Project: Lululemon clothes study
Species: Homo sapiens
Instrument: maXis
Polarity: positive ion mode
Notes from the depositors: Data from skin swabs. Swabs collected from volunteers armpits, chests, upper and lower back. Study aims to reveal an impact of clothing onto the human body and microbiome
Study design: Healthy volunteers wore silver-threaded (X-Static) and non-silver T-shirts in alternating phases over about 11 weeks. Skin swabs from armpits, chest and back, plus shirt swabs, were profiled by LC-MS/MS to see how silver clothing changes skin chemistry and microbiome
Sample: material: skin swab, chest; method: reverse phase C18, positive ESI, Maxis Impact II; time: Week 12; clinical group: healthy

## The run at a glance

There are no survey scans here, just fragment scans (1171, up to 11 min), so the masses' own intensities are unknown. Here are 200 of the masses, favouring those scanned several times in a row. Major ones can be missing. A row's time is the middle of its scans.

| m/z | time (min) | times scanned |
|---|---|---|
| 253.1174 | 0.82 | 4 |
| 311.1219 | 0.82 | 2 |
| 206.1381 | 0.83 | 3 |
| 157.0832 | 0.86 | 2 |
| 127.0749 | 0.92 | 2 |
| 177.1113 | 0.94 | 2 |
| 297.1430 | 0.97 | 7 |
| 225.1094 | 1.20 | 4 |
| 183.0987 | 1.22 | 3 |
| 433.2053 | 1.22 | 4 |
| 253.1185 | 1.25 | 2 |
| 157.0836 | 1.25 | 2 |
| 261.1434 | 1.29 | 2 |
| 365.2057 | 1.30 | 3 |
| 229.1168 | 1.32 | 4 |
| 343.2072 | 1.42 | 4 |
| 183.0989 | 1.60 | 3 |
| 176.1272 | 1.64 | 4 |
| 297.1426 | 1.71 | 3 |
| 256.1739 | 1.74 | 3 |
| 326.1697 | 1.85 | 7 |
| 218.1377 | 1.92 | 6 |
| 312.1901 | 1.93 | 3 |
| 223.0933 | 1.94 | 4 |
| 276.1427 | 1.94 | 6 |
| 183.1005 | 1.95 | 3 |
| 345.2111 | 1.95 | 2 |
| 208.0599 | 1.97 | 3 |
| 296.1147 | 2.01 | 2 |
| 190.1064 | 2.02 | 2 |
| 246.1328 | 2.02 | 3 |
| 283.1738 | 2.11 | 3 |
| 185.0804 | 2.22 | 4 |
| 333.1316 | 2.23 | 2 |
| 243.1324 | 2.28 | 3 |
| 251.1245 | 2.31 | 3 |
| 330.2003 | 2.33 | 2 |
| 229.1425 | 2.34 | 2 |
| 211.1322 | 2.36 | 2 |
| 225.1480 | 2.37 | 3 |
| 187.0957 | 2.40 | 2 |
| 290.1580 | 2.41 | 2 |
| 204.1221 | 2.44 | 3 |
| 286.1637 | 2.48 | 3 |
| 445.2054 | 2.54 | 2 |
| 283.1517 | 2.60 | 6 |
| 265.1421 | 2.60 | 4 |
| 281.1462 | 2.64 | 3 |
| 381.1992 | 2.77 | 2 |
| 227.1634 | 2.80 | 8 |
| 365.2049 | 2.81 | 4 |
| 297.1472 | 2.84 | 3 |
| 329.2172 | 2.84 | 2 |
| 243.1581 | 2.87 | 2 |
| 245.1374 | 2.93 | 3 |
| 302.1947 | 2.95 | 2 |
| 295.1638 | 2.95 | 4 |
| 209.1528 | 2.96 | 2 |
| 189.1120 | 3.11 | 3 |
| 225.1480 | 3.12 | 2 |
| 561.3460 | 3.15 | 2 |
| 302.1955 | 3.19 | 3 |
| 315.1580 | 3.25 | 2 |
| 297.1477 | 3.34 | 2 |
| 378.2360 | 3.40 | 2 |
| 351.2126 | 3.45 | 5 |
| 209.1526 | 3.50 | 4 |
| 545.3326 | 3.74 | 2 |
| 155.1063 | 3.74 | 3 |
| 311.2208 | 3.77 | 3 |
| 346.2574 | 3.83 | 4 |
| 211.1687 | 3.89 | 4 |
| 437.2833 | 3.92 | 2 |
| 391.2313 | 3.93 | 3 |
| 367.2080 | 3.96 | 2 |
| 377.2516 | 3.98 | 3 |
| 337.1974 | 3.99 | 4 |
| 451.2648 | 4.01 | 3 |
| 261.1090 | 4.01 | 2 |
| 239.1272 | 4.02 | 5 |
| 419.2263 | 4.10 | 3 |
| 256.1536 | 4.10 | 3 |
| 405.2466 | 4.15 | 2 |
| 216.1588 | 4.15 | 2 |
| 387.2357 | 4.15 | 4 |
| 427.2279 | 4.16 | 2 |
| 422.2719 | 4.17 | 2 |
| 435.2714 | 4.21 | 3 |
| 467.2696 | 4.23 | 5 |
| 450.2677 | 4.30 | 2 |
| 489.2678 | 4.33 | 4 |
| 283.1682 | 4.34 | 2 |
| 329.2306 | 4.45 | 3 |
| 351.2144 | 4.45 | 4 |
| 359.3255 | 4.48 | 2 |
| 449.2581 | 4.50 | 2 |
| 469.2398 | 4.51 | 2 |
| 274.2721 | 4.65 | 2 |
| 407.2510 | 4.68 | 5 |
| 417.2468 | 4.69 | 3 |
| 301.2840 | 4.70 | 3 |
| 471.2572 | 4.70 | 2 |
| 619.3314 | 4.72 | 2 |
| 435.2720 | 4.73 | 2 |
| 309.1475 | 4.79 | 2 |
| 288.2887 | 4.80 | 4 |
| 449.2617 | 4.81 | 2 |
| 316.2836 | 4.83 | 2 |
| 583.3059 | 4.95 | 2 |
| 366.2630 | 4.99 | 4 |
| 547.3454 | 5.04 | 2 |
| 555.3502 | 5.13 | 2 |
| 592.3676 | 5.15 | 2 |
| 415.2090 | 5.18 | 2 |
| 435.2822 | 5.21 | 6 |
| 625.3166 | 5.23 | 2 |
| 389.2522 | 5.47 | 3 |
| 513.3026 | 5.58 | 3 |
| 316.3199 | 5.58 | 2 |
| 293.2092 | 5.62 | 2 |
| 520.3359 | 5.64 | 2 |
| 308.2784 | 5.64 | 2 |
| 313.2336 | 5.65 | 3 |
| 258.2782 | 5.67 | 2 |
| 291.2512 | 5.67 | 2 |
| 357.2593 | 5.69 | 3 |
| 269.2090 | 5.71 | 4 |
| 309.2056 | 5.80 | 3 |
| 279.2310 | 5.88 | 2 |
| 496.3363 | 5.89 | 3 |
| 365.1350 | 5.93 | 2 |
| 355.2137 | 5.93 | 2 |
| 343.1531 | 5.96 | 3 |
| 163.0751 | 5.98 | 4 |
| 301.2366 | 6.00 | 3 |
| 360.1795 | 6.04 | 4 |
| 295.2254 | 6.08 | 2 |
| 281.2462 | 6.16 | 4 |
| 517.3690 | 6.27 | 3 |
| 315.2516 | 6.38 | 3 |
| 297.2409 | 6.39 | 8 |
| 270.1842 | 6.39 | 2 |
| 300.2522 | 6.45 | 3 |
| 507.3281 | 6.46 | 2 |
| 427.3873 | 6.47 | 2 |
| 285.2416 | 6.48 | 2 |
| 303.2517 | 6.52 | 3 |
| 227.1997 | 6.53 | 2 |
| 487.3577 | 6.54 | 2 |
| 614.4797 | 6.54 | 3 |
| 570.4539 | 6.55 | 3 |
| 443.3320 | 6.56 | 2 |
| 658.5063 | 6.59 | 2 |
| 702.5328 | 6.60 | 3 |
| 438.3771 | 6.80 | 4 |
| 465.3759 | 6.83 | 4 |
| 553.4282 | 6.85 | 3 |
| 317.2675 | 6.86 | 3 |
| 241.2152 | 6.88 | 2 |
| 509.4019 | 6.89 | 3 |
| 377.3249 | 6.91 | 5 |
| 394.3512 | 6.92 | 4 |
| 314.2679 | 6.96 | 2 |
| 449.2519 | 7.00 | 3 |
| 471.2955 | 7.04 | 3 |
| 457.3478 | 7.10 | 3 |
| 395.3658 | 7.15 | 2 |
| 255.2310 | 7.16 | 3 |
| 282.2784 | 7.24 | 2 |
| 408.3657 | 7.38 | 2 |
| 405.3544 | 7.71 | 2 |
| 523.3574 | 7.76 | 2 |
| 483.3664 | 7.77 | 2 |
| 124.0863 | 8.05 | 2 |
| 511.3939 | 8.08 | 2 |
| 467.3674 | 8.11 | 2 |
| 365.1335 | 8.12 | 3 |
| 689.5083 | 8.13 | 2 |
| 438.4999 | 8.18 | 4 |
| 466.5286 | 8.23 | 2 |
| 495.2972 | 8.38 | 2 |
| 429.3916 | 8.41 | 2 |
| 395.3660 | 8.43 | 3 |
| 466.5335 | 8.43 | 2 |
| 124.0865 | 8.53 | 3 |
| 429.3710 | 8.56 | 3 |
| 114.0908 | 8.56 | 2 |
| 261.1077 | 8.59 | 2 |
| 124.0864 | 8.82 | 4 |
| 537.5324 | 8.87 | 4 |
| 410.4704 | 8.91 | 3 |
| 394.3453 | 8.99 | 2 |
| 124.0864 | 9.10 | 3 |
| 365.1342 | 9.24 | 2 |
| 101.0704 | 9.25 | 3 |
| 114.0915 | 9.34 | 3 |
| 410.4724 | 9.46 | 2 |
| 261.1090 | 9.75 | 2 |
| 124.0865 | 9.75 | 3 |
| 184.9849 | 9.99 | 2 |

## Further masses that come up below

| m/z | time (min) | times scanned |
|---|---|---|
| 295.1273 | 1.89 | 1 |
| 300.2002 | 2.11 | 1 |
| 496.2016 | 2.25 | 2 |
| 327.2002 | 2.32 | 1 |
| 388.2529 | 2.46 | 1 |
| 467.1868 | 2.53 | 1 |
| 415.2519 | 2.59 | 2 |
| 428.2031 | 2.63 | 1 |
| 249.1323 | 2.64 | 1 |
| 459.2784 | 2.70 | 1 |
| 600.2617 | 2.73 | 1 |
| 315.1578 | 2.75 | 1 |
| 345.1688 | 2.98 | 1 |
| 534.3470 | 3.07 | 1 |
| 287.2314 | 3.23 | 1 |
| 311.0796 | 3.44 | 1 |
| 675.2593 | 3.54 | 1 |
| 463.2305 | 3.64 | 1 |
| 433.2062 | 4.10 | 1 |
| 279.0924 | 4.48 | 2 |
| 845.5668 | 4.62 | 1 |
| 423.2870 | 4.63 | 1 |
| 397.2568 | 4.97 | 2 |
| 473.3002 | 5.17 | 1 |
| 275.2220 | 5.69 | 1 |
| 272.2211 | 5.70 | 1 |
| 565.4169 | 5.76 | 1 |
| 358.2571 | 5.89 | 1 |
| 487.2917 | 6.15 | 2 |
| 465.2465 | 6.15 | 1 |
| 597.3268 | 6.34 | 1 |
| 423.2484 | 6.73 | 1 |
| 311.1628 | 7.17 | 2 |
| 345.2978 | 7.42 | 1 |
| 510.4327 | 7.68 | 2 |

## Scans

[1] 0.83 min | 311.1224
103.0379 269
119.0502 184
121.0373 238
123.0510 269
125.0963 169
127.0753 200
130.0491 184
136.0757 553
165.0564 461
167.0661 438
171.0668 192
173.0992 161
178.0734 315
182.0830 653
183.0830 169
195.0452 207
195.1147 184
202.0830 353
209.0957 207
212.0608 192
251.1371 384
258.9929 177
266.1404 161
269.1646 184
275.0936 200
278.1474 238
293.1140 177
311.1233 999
Tentatively Glutamyltyrosine, NC(CCC(=O)NC(Cc1ccc(O)cc1)C(=O)O)C(=O)O or a related isomer (C14H18N2O6, [M+H]+).
Chance of each structure for C14H18N2O6 [M+H]+: Glutamyltyrosine, NC(CCC(=O)NC(Cc1ccc(O)cc1)C(=O)O)C(=O)O: 21%; alpha-Glutamyl-Tyrosine, NC(CCC(=O)O)C(=O)NC(Cc1ccc(O)cc1)C(=O)O: 7%; tyrosylglutamic acid, NC(Cc1ccc(O)cc1)C(=O)NC(CCC(=O)O)C(=O)O: 3%; NC(CCC(=O)NC(Cc1cccc(O)c1)C(=O)O)C(=O)O (in silico): 3%; other: 66%
Peaks: 103.0379: C4H7O3+; 119.0502: C8H7O+; 125.0963: C8H13O+; 127.0753: C7H11O2+; 130.0491: C5H8NO3+; 136.0757: C8H10NO+; 165.0564: C9H9O3+; 167.0661: C4H11N2O5+; 171.0668: C8H11O4+; 182.0830: C9H12NO3+; 195.0452: C13H7O2+; 195.1147: C10H15N2O2+; 293.1140: C14H17N2O5+ loss of H2O; 311.1233: C14H19N2O6+ precursor

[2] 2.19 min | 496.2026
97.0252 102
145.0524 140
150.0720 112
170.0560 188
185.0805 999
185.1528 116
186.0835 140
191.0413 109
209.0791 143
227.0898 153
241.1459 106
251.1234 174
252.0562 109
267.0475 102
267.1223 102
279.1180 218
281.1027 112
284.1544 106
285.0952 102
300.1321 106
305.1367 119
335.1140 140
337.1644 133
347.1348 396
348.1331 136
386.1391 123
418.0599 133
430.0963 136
Tentatively Kelampayoside A, COc1cc(OC2OC(COC3OCC(O)(CO)C3O)C(O)C(O)C2O)cc(OC)c1OC or a related isomer (C20H30O13, [M+NH4]+). A better scan would help confirm this.
Peaks: 185.0805: C9H13O4+; 185.1528: C11H21O2+; 209.0791: C11H13O4+; 227.0898: C11H15O5+; 267.0475: C12H11O7+; 267.1223: C14H19O5+; 285.0952: C13H17O7+; 300.1321: C10H22NO9+; 305.1367: C17H21O5+; 335.1140: C17H19O7+; 337.1644: C18H25O6+; 347.1348: C15H23O9+; 348.1331: C14H22NO9+

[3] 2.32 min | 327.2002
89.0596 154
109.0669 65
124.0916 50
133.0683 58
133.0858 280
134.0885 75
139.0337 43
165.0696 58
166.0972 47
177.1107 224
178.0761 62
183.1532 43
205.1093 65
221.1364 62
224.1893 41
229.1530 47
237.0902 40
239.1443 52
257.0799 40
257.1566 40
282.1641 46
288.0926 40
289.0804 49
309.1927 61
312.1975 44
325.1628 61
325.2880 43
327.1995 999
Tentatively heptaethylene glycol, OCCOCCOCCOCCOCCOCCOCCO (C14H30O8, [M+H]+).

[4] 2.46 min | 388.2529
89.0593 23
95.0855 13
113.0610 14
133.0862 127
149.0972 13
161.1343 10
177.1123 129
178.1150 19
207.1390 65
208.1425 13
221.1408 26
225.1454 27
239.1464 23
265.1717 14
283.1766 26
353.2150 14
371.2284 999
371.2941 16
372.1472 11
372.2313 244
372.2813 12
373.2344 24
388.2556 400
[M+NH4]+ of C16H34O9, probably Octaethylene glycol, OCCOCCOCCOCCOCCOCCOCCOCCO. Likely class: Organooxygen compounds.
Chance of each structure for C16H34O9 [M+NH4]+: Octaethylene glycol, OCCOCCOCCOCCOCCOCCOCCOCCO: 88%; other: 12%
Peaks: 133.0862: C6H13O3+ (piece *CCOCCOCCO); 177.1123: C8H17O4+ (piece *CCOCCOCCOCCO); 207.1390: C13H19O2+; 371.2284: C16H35O9+ loss of NH3; 388.2556: C16H38NO9+ precursor

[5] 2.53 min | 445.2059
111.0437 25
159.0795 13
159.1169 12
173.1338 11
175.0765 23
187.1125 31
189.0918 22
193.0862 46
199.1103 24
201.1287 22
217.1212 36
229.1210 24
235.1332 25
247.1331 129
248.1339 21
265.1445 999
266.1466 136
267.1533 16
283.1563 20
C21H32O10, [M+H]+, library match (level 2). SMILES CC(C=CC1(O)C2(C)COC1(C)CC(OC1OC(CO)C(O)C(O)C1O)C2)=CC(=O)O Isomers are not excluded. Compound class: Lipids and lipid-like molecules / Prenol lipids.
Peaks: 111.0437: C6H7O2+; 187.1125: C13H15O+; 193.0862: C11H13O3+; 199.1103: C14H15O+; 217.1212: C14H17O2+; 229.1210: C15H17O2+; 235.1332: C14H19O3+; 247.1331: C15H19O3+; 265.1445: C15H21O4+

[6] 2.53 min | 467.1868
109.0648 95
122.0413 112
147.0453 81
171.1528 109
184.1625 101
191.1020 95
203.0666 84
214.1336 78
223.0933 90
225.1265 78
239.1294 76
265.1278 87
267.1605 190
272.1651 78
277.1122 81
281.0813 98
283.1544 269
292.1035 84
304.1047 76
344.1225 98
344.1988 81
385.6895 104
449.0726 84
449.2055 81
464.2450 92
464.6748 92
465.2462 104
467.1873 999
Comes out with scan 5, and the two masses fit one molecule, C21H32O10, as [M+H]+ there and [M+Na]+ here. Going by this scan only: Tentatively dihydrophaseic acid 4-O-glucoside, CC(C=CC1(O)C2(C)COC1(C)CC(OC1OC(CO)C(O)C(O)C1O)C2)=CC(=O)O or a related isomer (C21H32O10, [M+Na]+). This ion alone may not settle the call.
Peaks: 109.0648: C7H9O+; 147.0453: C9H7O2+; 203.0666: C10H12NaO3+; 223.0933: C10H16NaO4+; 239.1294: C13H19O4+; 265.1278: C11H21O7+; 267.1605: C15H23O4+; 281.0813: C8H18NaO9+; 467.1873: C21H32NaO10+ precursor

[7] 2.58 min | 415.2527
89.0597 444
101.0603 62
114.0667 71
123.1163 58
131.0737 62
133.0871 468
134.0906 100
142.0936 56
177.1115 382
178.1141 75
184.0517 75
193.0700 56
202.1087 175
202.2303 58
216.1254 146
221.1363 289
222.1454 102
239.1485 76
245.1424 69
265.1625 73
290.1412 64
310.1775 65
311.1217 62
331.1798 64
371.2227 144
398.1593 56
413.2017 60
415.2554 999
Tentative: Nonaethylene glycol (C18H38O10, [M+H]+), C(COCCOCCOCCOCCOCCOCCOCCO)OCCO, or a close isomer. Class: Organic oxygen compounds > Organooxygen compounds.
Peaks: 89.0597: C4H9O2+; 133.0871: C6H13O3+; 177.1115: C8H17O4+; 221.1363: C10H21O5+; 239.1485: C10H23O6+; 265.1625: C12H25O6+; 415.2554: C18H39O10+ precursor

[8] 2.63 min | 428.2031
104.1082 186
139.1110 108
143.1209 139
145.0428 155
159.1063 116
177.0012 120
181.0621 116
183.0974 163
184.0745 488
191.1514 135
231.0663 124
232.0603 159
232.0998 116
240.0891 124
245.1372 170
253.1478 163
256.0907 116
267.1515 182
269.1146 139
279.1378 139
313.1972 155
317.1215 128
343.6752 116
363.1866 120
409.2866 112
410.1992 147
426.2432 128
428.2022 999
A weak lead: LPC 9:1;O2, C17H34NO9P, [M+H]+. A better scan would help confirm this.
Peaks: 104.1082: C5H14NO+; 139.1110: C9H15O+; 181.0621: C6H14O4P+; 231.0663: C13H11O4+; 245.1372: C12H21O5+; 269.1146: C10H22O6P+; 279.1378: C12H24O5P+; 428.2022: C17H35NO9P+ precursor

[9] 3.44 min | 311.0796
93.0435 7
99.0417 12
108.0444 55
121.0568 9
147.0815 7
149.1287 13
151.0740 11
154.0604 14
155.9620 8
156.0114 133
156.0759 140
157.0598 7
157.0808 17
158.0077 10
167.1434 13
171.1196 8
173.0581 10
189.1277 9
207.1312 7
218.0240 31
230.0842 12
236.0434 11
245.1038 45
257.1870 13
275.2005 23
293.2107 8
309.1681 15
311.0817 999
[M+H]+ of C12H14N4O4S, probably Sulfadimethoxine, COc1cc(NS(=O)(=O)c2ccc(N)cc2)nc(OC)n1. Likely class: Benzene and substituted derivatives.
Chance of each structure for C12H14N4O4S [M+H]+: Sulfadimethoxine, COc1cc(NS(=O)(=O)c2ccc(N)cc2)nc(OC)n1: 73%; sulphamoprine, COc1cc(OC)nc(NS(=O)(=O)c2ccc(N)cc2)n1: 9%; Sulfadoxine, COc1ncnc(NS(=O)(=O)c2ccc(N)cc2)c1OC: 5%; other: 13%
Peaks: 93.0435: C5H5N2+; 108.0444: C6H6NO+; 147.0815: C10H11O+; 154.0604: C6H8N3O2+ (piece *Nc1cc(OC)nc(OC)n1); 156.0114: C6H6NO2S+ (piece *S(=O)(=O)c1ccc(N)cc1); 156.0759: C6H10N3O2+ (piece *Nc1cc(OC)nc(OC)n1); 157.0598: C6H9N2O3+; 218.0240: C6H8N3O4S+ (piece *S(=O)(=O)Nc1cc(OC)nc(OC)n1); 245.1038: C12H13N4O2+ loss of H2O2S; 311.0817: C12H15N4O4S+ precursor

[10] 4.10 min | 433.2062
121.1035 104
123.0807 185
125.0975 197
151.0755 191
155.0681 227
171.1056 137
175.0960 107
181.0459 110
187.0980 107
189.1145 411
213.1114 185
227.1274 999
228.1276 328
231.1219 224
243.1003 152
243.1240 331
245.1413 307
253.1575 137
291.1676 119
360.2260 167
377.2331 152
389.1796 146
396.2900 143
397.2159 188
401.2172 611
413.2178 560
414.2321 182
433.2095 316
Tentatively 1,4,7,14,17,20-hexaoxacyclohexacosane-8,13,21,26-tetrone, O=C1CCCCC(=O)OCCOCCOC(=O)CCCCC(=O)OCCOCCO1 (C20H32O10, [M+H]+). Likely class: Carboxylic acids and derivatives. A better scan would help confirm this.
Chance of each structure for C20H32O10 [M+H]+: 1,4,7,14,17,20-hexaoxacyclohexacosane-8,13,21,26-tetrone, O=C1CCCCC(=O)OCCOCCOC(=O)CCCCC(=O)OCCOCCO1: 61%; other: 39%
Peaks: 123.0807: C8H11O+; 125.0975: C8H13O+; 151.0755: C9H11O2+; 175.0960: C8H15O4+; 187.0980: C9H15O4+; 189.1145: C9H17O4+; 213.1114: C11H17O4+; 227.1274: C12H19O4+; 231.1219: C11H19O5+; 243.1240: C12H19O5+; 245.1413: C12H21O5+; 253.1575: C18H21O+; 389.1796: C18H29O9+ loss of C2H4O; 433.2095: C20H33O10+ precursor

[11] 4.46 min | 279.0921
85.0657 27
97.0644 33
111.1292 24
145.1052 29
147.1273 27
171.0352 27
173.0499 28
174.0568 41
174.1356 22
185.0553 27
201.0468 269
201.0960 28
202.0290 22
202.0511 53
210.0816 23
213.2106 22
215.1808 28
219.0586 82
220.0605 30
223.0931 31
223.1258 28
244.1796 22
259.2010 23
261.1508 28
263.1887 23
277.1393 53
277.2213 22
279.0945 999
Tentatively Triphenylphosphine oxide, O=P(c1ccccc1)(c1ccccc1)c1ccccc1 (C18H15OP, [M+H]+).

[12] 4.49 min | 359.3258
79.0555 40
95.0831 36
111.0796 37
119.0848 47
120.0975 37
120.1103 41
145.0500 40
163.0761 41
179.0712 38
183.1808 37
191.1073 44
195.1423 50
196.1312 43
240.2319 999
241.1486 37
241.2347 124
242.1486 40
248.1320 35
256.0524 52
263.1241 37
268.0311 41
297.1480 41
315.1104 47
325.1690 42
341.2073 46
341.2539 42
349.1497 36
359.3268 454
Tentatively CCCCCCCCCCCC(=O)NCCC[N+](C)(C)CC(O)CO or a related isomer (C20H43N2O3, [M]+). A better scan would help confirm this.
Peaks: 119.0848: C9H11+; 196.1312: C11H18NO2+; 240.2319: C15H30NO+; 359.3268: C20H43N2O3+ precursor

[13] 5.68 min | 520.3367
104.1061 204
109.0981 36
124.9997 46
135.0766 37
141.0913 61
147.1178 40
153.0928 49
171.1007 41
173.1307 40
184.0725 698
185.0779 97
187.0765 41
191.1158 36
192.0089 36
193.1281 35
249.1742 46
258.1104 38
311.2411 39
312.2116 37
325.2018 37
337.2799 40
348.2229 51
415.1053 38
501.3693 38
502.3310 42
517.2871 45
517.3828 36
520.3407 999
Level 3: LPC 18:2 | C26H50NO7P | [M+H]+. Double-bond position and branching are not determined.
Peaks: 104.1061: C5H14NO+; 124.9997: C2H6O4P+; 141.0913: C8H13O2+; 147.1178: C11H15+; 153.0928: C9H13O2+; 171.1007: C9H15O3+; 173.1307: C13H17+; 184.0725: C5H15NO4P+; 187.0765: C12H11O2+; 502.3310: C26H49NO6P+ loss of H2O; 520.3407: C26H51NO7P+ precursor

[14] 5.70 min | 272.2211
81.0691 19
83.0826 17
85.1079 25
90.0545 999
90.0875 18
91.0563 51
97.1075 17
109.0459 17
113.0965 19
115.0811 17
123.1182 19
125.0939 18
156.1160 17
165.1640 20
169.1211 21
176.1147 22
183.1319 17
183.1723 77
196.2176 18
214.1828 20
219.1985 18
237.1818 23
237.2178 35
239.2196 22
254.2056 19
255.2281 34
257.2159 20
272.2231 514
Tentatively N-Dodecanoyl-N-methylglycine, CCCCCCCCCCCC(=O)N(C)CC(=O)O or a related isomer (C15H29NO3, [M+H]+). Likely class: Carboxylic acids and derivatives.
Peaks: 90.0545: C3H8NO2+; 183.1723: C12H23O+ loss of C3H7NO2; 272.2231: C15H30NO3+ precursor

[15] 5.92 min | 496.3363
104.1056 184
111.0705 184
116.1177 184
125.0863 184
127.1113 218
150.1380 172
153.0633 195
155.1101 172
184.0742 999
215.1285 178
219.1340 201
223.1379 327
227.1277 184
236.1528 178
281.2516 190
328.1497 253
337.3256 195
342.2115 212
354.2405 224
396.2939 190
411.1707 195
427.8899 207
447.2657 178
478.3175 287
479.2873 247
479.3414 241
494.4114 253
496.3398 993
Level 3: LPC 16:0 | C24H50NO7P | [M+H]+.
Peaks: 104.1056: C5H14NO+; 127.1113: C8H15O+; 215.1285: C11H19O4+; 227.1277: C12H19O4+; 328.1497: C12H27NO7P+; 354.2405: C16H37NO5P+; 496.3398: C24H51NO7P+ precursor

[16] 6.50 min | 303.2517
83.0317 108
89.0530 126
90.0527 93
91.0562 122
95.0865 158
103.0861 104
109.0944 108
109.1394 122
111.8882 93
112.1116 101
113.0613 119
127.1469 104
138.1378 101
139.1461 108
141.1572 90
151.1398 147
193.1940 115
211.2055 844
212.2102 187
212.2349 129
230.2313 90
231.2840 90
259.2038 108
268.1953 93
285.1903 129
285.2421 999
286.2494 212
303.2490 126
Likely the lipid MG 14:0 (C17H34O4, [M+H]+).
Peaks: 95.0865: C7H11+; 113.0613: C6H9O2+; 127.1469: C9H19+; 193.1940: C14H25+; 211.2055: C14H27O+ loss of C3H8O3; 285.2421: C17H33O3+ loss of H2O

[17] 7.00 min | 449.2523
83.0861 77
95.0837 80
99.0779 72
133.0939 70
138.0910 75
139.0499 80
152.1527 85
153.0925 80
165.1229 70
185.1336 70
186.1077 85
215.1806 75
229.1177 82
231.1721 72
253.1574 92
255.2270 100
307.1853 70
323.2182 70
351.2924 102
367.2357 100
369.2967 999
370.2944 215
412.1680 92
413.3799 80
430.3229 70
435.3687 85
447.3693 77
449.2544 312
Likely 2-[2-(2-tetradecoxyethoxy)ethoxy]ethyl hydrogen sulfate, CCCCCCCCCCCCCCOCCOCCOCCOS(=O)(=O)O or a close isomer (C20H42O7S, [M+Na]+). Likely class: Organic sulfuric acids and derivatives. A better scan would help confirm this.
Peaks: 83.0861: C6H11+; 153.0925: C9H13O2+; 185.1336: C14H17+; 253.1574: C13H26NaOS+; 369.2967: C20H42NaO4+ loss of SO3; 449.2544: C20H42NaO7S+ precursor

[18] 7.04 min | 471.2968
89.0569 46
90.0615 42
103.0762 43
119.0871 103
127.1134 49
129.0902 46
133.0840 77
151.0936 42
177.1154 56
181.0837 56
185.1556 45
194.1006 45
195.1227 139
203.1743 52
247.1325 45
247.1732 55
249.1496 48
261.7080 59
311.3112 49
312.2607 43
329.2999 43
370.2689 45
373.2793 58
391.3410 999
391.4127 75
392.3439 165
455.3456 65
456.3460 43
Tentatively CCCCCCCCCCCCCCOCCOCCOCCOCCOS(=O)(=O)O or a related isomer (C22H46O8S, [M+H]+). Likely class: Organic sulfuric acids and derivatives. A better scan would help confirm this.
Peaks: 103.0762: C5H11O2+; 127.1134: C8H15O+; 129.0902: C7H13O2+; 185.1556: C11H21O2+; 195.1227: C8H19O5+; 247.1325: C15H19O3+; 247.1732: C13H27O2S+; 373.2793: C21H41O3S+; 391.3410: C22H47O5+ loss of SO3

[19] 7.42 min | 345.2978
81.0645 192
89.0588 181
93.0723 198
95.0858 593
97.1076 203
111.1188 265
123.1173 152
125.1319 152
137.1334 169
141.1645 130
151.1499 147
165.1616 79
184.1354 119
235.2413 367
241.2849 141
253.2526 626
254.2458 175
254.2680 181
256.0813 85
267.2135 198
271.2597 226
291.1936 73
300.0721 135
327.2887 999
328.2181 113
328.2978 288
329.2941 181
Likely the lipid MG 17:0 (C20H40O4, [M+H]+).
Peaks: 95.0858: C7H11+; 111.1188: C8H15+; 123.1173: C9H15+; 125.1319: C9H17+; 137.1334: C10H17+; 141.1645: C10H21+; 151.1499: C11H19+; 235.2413: C17H31+; 253.2526: C17H33O+ loss of C3H8O3; 327.2887: C20H39O3+ loss of H2O

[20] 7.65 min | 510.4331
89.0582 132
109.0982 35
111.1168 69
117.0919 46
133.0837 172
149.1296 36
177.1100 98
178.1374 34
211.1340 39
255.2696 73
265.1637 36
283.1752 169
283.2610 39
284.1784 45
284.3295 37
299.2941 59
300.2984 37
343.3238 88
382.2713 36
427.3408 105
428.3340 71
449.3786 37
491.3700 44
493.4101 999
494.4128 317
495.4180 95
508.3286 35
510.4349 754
Tentatively CCCCCCCCCCCCCCCOCCOCCOCCOCCOCCOCCO or a related isomer (C27H56O7, [M+NH4]+). Likely class: Organooxygen compounds.
Peaks: 111.1168: C8H15+; 117.0919: C6H13O2+; 255.2696: C17H35O+; 283.1752: C12H27O7+; 493.4101: C27H57O7+ loss of NH3; 510.4349: C27H60NO7+ precursor

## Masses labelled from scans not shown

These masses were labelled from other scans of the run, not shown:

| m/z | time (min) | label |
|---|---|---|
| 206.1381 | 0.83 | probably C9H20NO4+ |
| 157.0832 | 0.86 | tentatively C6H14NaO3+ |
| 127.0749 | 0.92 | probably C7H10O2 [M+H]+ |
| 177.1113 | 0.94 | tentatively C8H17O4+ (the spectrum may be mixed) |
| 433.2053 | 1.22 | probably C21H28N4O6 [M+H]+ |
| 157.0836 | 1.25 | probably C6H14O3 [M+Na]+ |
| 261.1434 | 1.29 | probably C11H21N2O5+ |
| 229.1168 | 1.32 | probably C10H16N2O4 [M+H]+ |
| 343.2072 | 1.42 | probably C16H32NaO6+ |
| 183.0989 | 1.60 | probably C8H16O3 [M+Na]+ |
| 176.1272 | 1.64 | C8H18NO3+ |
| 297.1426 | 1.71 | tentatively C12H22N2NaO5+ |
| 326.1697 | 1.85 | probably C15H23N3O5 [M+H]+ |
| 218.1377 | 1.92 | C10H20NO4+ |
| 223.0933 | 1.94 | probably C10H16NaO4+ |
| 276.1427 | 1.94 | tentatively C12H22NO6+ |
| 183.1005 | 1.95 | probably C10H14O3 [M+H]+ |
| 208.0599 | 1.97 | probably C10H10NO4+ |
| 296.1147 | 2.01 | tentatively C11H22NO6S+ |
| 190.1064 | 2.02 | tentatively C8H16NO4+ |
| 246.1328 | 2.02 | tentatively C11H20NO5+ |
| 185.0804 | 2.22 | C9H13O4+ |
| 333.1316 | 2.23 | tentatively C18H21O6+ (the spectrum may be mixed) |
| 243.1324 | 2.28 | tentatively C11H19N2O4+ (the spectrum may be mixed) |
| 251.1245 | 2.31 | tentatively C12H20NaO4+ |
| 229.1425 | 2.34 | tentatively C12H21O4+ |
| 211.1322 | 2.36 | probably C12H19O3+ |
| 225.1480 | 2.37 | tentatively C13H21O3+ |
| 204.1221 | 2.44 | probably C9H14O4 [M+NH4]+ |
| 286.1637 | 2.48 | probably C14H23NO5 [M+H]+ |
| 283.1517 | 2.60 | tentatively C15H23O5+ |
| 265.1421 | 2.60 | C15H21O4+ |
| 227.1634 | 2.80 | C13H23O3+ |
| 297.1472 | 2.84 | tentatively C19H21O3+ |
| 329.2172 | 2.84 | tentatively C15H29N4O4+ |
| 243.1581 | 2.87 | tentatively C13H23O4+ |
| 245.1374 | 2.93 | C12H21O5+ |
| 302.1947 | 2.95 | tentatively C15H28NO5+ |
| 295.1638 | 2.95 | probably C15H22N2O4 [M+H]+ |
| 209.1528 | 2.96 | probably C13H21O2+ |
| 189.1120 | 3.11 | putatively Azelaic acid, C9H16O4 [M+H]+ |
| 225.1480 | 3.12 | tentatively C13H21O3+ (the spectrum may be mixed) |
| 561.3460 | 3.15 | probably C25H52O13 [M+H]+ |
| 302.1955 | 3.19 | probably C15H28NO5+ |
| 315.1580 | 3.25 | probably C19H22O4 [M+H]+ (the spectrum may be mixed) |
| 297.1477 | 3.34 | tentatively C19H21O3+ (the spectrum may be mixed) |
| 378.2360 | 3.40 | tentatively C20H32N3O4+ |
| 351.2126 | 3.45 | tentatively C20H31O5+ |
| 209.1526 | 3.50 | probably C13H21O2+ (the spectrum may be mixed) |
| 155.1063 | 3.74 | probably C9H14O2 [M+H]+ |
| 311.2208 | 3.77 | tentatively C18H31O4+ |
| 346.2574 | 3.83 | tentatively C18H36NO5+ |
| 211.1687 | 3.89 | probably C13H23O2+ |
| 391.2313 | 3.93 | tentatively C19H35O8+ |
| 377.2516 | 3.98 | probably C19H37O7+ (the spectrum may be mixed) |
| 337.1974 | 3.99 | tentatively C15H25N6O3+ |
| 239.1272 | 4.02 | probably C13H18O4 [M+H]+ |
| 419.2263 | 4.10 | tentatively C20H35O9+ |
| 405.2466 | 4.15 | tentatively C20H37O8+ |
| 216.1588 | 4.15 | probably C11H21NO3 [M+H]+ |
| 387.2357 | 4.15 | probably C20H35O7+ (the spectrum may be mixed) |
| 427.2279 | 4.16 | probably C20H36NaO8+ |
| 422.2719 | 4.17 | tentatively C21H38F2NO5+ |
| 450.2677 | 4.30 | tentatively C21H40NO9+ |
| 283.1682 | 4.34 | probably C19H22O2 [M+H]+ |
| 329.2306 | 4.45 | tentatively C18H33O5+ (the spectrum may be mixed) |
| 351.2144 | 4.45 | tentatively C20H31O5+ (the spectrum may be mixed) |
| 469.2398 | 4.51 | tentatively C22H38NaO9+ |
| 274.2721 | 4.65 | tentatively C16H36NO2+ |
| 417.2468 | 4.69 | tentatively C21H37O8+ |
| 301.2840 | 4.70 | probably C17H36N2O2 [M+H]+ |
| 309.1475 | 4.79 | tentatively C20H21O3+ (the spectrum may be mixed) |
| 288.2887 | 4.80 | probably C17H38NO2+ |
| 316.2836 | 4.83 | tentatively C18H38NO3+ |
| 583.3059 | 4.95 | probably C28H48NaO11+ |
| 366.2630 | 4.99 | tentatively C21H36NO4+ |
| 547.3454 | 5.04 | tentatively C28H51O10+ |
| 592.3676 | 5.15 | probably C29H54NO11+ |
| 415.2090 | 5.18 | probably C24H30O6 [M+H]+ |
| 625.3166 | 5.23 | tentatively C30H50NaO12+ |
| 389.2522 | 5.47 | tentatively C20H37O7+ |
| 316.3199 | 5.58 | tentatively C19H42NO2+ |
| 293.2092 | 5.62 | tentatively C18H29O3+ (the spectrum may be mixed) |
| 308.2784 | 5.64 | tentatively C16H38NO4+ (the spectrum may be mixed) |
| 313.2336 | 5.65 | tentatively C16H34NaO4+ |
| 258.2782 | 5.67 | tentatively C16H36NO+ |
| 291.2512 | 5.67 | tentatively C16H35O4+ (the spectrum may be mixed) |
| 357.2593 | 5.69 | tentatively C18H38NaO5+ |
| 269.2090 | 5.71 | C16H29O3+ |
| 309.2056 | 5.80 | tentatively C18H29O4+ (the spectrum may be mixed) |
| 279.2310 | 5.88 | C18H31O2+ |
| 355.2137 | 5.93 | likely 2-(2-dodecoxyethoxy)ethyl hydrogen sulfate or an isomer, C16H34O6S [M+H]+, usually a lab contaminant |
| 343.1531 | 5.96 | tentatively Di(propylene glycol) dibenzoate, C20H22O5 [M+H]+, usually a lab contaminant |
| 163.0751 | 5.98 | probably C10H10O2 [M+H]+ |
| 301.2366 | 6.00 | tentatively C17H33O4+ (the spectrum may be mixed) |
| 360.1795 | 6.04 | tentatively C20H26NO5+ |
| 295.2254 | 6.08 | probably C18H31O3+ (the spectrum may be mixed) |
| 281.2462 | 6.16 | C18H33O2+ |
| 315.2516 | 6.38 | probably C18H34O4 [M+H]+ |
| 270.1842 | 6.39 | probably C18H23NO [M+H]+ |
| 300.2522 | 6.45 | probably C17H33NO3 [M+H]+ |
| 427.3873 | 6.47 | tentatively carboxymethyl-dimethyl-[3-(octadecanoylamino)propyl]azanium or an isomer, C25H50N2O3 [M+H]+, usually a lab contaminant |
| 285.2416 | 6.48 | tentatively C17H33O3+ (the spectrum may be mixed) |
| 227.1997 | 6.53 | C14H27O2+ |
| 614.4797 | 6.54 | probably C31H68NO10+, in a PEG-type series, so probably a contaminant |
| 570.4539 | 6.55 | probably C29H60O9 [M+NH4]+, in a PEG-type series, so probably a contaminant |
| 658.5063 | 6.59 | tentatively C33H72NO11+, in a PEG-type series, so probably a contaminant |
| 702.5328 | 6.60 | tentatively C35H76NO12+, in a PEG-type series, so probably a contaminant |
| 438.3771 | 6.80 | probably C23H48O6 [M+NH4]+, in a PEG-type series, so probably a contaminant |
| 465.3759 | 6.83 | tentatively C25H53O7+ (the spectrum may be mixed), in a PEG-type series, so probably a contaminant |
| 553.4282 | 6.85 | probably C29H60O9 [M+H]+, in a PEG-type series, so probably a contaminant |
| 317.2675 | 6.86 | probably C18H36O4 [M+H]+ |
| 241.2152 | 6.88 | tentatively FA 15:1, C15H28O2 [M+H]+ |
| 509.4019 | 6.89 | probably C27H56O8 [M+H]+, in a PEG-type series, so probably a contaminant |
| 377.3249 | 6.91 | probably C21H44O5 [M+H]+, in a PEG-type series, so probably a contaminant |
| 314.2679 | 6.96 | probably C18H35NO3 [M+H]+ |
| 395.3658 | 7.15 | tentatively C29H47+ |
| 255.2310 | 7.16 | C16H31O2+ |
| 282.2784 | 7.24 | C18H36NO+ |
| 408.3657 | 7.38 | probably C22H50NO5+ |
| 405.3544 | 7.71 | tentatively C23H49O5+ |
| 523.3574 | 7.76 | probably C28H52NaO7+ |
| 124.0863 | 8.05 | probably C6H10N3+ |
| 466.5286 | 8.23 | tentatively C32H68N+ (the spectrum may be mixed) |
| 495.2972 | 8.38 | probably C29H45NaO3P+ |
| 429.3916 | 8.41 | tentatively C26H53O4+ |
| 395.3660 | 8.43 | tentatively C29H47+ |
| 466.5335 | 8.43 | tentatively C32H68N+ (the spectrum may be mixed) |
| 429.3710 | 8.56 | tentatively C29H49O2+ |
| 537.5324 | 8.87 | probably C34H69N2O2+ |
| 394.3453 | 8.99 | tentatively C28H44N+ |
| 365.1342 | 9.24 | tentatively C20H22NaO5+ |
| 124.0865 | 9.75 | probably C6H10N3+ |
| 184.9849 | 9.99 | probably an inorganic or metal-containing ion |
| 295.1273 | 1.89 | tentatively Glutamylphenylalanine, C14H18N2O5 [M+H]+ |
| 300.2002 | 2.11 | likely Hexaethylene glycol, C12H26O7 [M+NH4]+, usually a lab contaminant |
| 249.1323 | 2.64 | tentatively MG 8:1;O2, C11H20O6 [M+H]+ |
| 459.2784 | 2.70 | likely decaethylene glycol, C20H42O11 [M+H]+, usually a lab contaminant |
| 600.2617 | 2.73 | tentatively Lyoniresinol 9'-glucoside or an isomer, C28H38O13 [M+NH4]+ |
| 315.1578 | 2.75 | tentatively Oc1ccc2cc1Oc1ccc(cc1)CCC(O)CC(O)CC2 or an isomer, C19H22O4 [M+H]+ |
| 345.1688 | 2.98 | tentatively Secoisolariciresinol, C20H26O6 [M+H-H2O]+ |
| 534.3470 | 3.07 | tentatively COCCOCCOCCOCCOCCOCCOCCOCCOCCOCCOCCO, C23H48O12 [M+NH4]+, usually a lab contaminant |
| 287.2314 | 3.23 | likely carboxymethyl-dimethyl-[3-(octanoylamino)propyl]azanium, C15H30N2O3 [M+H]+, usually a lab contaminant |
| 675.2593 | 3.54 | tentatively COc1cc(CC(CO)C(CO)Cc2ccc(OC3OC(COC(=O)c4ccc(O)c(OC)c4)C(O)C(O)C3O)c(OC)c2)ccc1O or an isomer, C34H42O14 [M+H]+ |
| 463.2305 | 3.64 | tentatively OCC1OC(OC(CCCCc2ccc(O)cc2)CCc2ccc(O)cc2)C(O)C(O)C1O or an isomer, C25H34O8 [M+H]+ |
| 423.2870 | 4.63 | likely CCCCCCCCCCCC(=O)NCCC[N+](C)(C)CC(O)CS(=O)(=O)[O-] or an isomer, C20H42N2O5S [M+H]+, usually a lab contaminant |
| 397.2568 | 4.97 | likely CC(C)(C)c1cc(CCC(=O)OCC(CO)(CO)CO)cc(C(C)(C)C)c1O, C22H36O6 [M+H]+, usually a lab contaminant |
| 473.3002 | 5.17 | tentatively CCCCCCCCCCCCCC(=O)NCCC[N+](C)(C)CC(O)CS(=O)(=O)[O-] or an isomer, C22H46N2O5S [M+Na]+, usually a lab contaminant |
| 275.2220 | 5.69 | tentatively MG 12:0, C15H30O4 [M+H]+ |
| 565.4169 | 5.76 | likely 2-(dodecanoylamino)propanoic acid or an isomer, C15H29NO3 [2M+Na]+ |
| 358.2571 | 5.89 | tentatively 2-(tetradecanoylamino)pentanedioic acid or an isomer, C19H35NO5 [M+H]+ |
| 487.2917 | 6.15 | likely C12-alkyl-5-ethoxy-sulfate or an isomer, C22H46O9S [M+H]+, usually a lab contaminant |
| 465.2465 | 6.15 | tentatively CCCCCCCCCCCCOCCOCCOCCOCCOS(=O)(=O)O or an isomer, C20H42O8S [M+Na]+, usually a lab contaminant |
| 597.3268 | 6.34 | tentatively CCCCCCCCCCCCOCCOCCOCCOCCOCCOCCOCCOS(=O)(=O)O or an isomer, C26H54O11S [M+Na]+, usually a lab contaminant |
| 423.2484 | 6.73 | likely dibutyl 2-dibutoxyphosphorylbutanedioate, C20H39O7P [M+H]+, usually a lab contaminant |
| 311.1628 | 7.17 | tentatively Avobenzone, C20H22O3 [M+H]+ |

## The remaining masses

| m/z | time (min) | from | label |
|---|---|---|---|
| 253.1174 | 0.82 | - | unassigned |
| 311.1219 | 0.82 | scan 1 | tentatively Glutamyltyrosine or an isomer, C14H18N2O6 [M+H]+ |
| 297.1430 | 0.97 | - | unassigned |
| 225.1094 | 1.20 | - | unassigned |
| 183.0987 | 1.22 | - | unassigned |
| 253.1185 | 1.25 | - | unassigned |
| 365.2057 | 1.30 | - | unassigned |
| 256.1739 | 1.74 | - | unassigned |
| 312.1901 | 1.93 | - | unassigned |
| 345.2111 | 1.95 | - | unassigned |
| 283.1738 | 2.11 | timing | probably [M+H]+ of the molecule that gives 300.2002 (likely Hexaethylene glycol), usually a lab contaminant |
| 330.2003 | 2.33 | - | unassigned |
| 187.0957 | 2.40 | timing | probably [M+H]+ of the molecule that gives 204.1221 (C9H14O4) |
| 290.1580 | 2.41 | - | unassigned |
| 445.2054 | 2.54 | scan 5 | putatively CC(C=CC1(O)C2(C)COC1(C)CC(OC1OC(CO)C(O)C(O)C1O)C2)=CC(=O)O or an isomer, C21H32O10 [M+H]+ |
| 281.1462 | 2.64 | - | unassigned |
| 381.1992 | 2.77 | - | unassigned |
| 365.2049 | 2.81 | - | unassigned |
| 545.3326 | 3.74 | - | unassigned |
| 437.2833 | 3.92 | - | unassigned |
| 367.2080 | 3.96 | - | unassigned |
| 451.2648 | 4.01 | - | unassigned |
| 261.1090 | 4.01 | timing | probably [M+Na]+ of the molecule that gives 239.1272 (C13H18O4) |
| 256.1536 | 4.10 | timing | probably [M+NH4]+ of the molecule that gives 239.1272 (C13H18O4) |
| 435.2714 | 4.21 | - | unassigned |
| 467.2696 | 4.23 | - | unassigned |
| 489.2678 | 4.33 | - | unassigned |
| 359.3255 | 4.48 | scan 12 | tentatively CCCCCCCCCCCC(=O)NCCC[N+](C)(C)CC(O)CO or an isomer, C20H43N2O3 [M]+, usually a lab contaminant |
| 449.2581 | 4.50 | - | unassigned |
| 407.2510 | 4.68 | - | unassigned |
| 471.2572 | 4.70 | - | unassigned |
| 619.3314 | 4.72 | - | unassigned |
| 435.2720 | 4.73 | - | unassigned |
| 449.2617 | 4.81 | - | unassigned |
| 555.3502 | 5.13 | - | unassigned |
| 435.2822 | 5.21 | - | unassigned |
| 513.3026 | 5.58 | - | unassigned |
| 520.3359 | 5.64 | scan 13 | LPC 18:2, C26H50NO7P [M+H]+ |
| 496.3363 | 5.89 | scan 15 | LPC 16:0, C24H50NO7P [M+H]+ |
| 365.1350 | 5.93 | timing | probably [M+Na]+ of the molecule that gives 343.1531 (tentatively Di(propylene glycol) dibenzoate), usually a lab contaminant |
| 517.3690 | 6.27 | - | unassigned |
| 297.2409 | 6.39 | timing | probably [M+H-H2O]+ of the molecule that gives 315.2516 (C18H34O4) |
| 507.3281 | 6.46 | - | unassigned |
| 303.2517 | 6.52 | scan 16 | likely MG 14:0, C17H34O4 [M+H]+ |
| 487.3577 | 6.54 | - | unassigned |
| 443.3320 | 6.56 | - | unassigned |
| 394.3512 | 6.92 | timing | probably [M+NH4]+ of the molecule that gives 377.3249 (C21H44O5), in a PEG-type series, so probably a contaminant |
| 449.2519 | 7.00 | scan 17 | likely 2-[2-(2-tetradecoxyethoxy)ethoxy]ethyl hydrogen sulfate or an isomer, C20H42O7S [M+Na]+, usually a lab contaminant |
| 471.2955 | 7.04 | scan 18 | tentatively CCCCCCCCCCCCCCOCCOCCOCCOCCOS(=O)(=O)O or an isomer, C22H46O8S [M+H]+, usually a lab contaminant |
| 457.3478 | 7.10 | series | probably an ethoxylated polymer, in a series with steps of C2H4O |
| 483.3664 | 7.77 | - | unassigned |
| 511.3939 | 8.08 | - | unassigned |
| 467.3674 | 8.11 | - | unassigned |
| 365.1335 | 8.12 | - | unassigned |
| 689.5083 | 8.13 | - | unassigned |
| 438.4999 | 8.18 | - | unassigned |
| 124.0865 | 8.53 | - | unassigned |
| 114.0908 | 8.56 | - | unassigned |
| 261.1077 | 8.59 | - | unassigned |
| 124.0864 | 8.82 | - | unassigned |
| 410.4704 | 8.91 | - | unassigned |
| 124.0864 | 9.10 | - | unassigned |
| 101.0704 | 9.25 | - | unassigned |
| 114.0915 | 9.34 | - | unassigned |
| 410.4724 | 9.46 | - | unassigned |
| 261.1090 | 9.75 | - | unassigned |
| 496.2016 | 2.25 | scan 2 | tentatively Kelampayoside A or an isomer, C20H30O13 [M+NH4]+ |
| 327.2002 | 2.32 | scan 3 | tentatively heptaethylene glycol, C14H30O8 [M+H]+, usually a lab contaminant |
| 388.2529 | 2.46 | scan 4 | likely Octaethylene glycol, C16H34O9 [M+NH4]+, usually a lab contaminant |
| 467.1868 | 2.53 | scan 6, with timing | tentatively dihydrophaseic acid 4-O-glucoside or an isomer, C21H32O10 [M+Na]+, though it may just be [M+Na]+ of the molecule that gives 445.2054 (C21H32O10) |
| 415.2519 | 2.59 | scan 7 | tentatively Nonaethylene glycol or an isomer, C18H38O10 [M+H]+, usually a lab contaminant |
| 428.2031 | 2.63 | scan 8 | tentatively LPC 9:1;O2, C17H34NO9P [M+H]+ |
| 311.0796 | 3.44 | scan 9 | likely Sulfadimethoxine, C12H14N4O4S [M+H]+, often an added standard |
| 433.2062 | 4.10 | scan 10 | tentatively 1,4,7,14,17,20-hexaoxacyclohexacosane-8,13,21,26-tetrone, C20H32O10 [M+H]+, usually a lab contaminant |
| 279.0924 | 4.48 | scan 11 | tentatively Triphenylphosphine oxide, C18H15OP [M+H]+, usually a lab contaminant |
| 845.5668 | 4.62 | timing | probably [2M+H]+ of the molecule that gives 423.2870 (C20H42N2O5S), usually a lab contaminant |
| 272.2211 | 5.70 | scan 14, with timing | tentatively N-Dodecanoyl-N-methylglycine or an isomer, C15H29NO3 [M+H]+, usually a lab contaminant, though it may just be [M+H]+ of the molecule that gives 565.4169 (likely 2-(dodecanoylamino)propanoic acid or an isomer) |
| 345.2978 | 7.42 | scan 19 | likely MG 17:0, C20H40O4 [M+H]+ |
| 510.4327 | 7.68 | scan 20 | tentatively CCCCCCCCCCCCCCCOCCOCCOCCOCCOCCOCCO or an isomer, C27H56O7 [M+NH4]+, usually a lab contaminant |

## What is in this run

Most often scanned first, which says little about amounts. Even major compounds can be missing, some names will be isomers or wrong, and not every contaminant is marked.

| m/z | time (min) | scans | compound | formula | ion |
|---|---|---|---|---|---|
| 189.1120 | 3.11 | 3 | putatively Azelaic acid | C9H16O4 | [M+H]+ |
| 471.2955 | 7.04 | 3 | tentatively CCCCCCCCCCCCCCOCCOCCOCCOCCOS(=O)(=O)O or an isomer, usually a lab contaminant | C22H46O8S | [M+H]+ |
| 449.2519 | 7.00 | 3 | likely 2-[2-(2-tetradecoxyethoxy)ethoxy]ethyl hydrogen sulfate or an isomer, usually a lab contaminant | C20H42O7S | [M+Na]+ |
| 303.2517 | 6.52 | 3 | likely MG 14:0 | C17H34O4 | [M+H]+ |
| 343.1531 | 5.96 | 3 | tentatively Di(propylene glycol) dibenzoate, usually a lab contaminant | C20H22O5 | [M+H]+ |
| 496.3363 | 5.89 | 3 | LPC 16:0 | C24H50NO7P | [M+H]+ |
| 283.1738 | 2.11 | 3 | likely Hexaethylene glycol, usually a lab contaminant | C12H26O7 | probably [M+H]+ |
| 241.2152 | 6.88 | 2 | tentatively FA 15:1 | C15H28O2 | [M+H]+ |
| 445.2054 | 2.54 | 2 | putatively CC(C=CC1(O)C2(C)COC1(C)CC(OC1OC(CO)C(O)C(O)C1O)C2)=CC(=O)O or an isomer | C21H32O10 | [M+H]+ |
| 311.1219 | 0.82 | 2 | tentatively Glutamyltyrosine or an isomer | C14H18N2O6 | [M+H]+ |
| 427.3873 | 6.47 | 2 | tentatively carboxymethyl-dimethyl-[3-(octadecanoylamino)propyl]azanium or an isomer, usually a lab contaminant | C25H50N2O3 | [M+H]+ |
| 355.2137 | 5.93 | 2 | likely 2-(2-dodecoxyethoxy)ethyl hydrogen sulfate or an isomer, usually a lab contaminant | C16H34O6S | [M+H]+ |
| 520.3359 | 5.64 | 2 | LPC 18:2 | C26H50NO7P | [M+H]+ |
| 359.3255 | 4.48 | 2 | tentatively CCCCCCCCCCCC(=O)NCCC[N+](C)(C)CC(O)CO or an isomer, usually a lab contaminant | C20H43N2O3 | [M]+ |
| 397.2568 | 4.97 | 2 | likely CC(C)(C)c1cc(CCC(=O)OCC(CO)(CO)CO)cc(C(C)(C)C)c1O, usually a lab contaminant | C22H36O6 | [M+H]+ |
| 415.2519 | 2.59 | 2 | tentatively Nonaethylene glycol or an isomer, usually a lab contaminant | C18H38O10 | [M+H]+ |
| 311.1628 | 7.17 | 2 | tentatively Avobenzone | C20H22O3 | [M+H]+ |
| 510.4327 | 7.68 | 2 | tentatively CCCCCCCCCCCCCCCOCCOCCOCCOCCOCCOCCO or an isomer, usually a lab contaminant | C27H56O7 | [M+NH4]+ |
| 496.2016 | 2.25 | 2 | tentatively Kelampayoside A or an isomer | C20H30O13 | [M+NH4]+ |
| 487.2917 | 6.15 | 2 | likely C12-alkyl-5-ethoxy-sulfate or an isomer, usually a lab contaminant | C22H46O9S | [M+H]+ |
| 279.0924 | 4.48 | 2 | tentatively Triphenylphosphine oxide, usually a lab contaminant | C18H15OP | [M+H]+ |
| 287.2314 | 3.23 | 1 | likely carboxymethyl-dimethyl-[3-(octanoylamino)propyl]azanium, usually a lab contaminant | C15H30N2O3 | [M+H]+ |
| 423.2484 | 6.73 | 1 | likely dibutyl 2-dibutoxyphosphorylbutanedioate, usually a lab contaminant | C20H39O7P | [M+H]+ |
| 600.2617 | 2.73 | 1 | tentatively Lyoniresinol 9'-glucoside or an isomer | C28H38O13 | [M+NH4]+ |
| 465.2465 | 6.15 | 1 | tentatively CCCCCCCCCCCCOCCOCCOCCOCCOS(=O)(=O)O or an isomer, usually a lab contaminant | C20H42O8S | [M+Na]+ |
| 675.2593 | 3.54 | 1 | tentatively COc1cc(CC(CO)C(CO)Cc2ccc(OC3OC(COC(=O)c4ccc(O)c(OC)c4)C(O)C(O)C3O)c(OC)c2)ccc1O or an isomer | C34H42O14 | [M+H]+ |
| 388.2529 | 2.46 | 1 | likely Octaethylene glycol, usually a lab contaminant | C16H34O9 | [M+NH4]+ |
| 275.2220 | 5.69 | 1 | tentatively MG 12:0 | C15H30O4 | [M+H]+ |
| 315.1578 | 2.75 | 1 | tentatively Oc1ccc2cc1Oc1ccc(cc1)CCC(O)CC(O)CC2 or an isomer | C19H22O4 | [M+H]+ |
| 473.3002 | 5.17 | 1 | tentatively CCCCCCCCCCCCCC(=O)NCCC[N+](C)(C)CC(O)CS(=O)(=O)[O-] or an isomer, usually a lab contaminant | C22H46N2O5S | [M+Na]+ |
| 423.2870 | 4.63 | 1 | likely CCCCCCCCCCCC(=O)NCCC[N+](C)(C)CC(O)CS(=O)(=O)[O-] or an isomer, usually a lab contaminant | C20H42N2O5S | [M+H]+ |
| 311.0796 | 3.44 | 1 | likely Sulfadimethoxine, often an added standard | C12H14N4O4S | [M+H]+ |
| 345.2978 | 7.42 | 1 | likely MG 17:0 | C20H40O4 | [M+H]+ |
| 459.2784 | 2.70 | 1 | likely decaethylene glycol, usually a lab contaminant | C20H42O11 | [M+H]+ |
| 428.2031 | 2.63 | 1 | tentatively LPC 9:1;O2 | C17H34NO9P | [M+H]+ |
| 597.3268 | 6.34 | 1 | tentatively CCCCCCCCCCCCOCCOCCOCCOCCOCCOCCOCCOS(=O)(=O)O or an isomer, usually a lab contaminant | C26H54O11S | [M+Na]+ |
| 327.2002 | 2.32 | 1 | tentatively heptaethylene glycol, usually a lab contaminant | C14H30O8 | [M+H]+ |
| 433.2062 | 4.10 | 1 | tentatively 1,4,7,14,17,20-hexaoxacyclohexacosane-8,13,21,26-tetrone, usually a lab contaminant | C20H32O10 | [M+H]+ |
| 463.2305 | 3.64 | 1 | tentatively OCC1OC(OC(CCCCc2ccc(O)cc2)CCc2ccc(O)cc2)C(O)C(O)C1O or an isomer | C25H34O8 | [M+H]+ |
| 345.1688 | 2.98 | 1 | tentatively Secoisolariciresinol | C20H26O6 | [M+H-H2O]+ |
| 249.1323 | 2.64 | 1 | tentatively MG 8:1;O2 | C11H20O6 | [M+H]+ |
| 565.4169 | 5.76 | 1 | likely 2-(dodecanoylamino)propanoic acid or an isomer | C15H29NO3 | [2M+Na]+ |
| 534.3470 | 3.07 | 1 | tentatively COCCOCCOCCOCCOCCOCCOCCOCCOCCOCCOCCO, usually a lab contaminant | C23H48O12 | [M+NH4]+ |
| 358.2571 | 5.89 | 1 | tentatively 2-(tetradecanoylamino)pentanedioic acid or an isomer | C19H35NO5 | [M+H]+ |
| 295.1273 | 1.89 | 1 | tentatively Glutamylphenylalanine | C14H18N2O5 | [M+H]+ |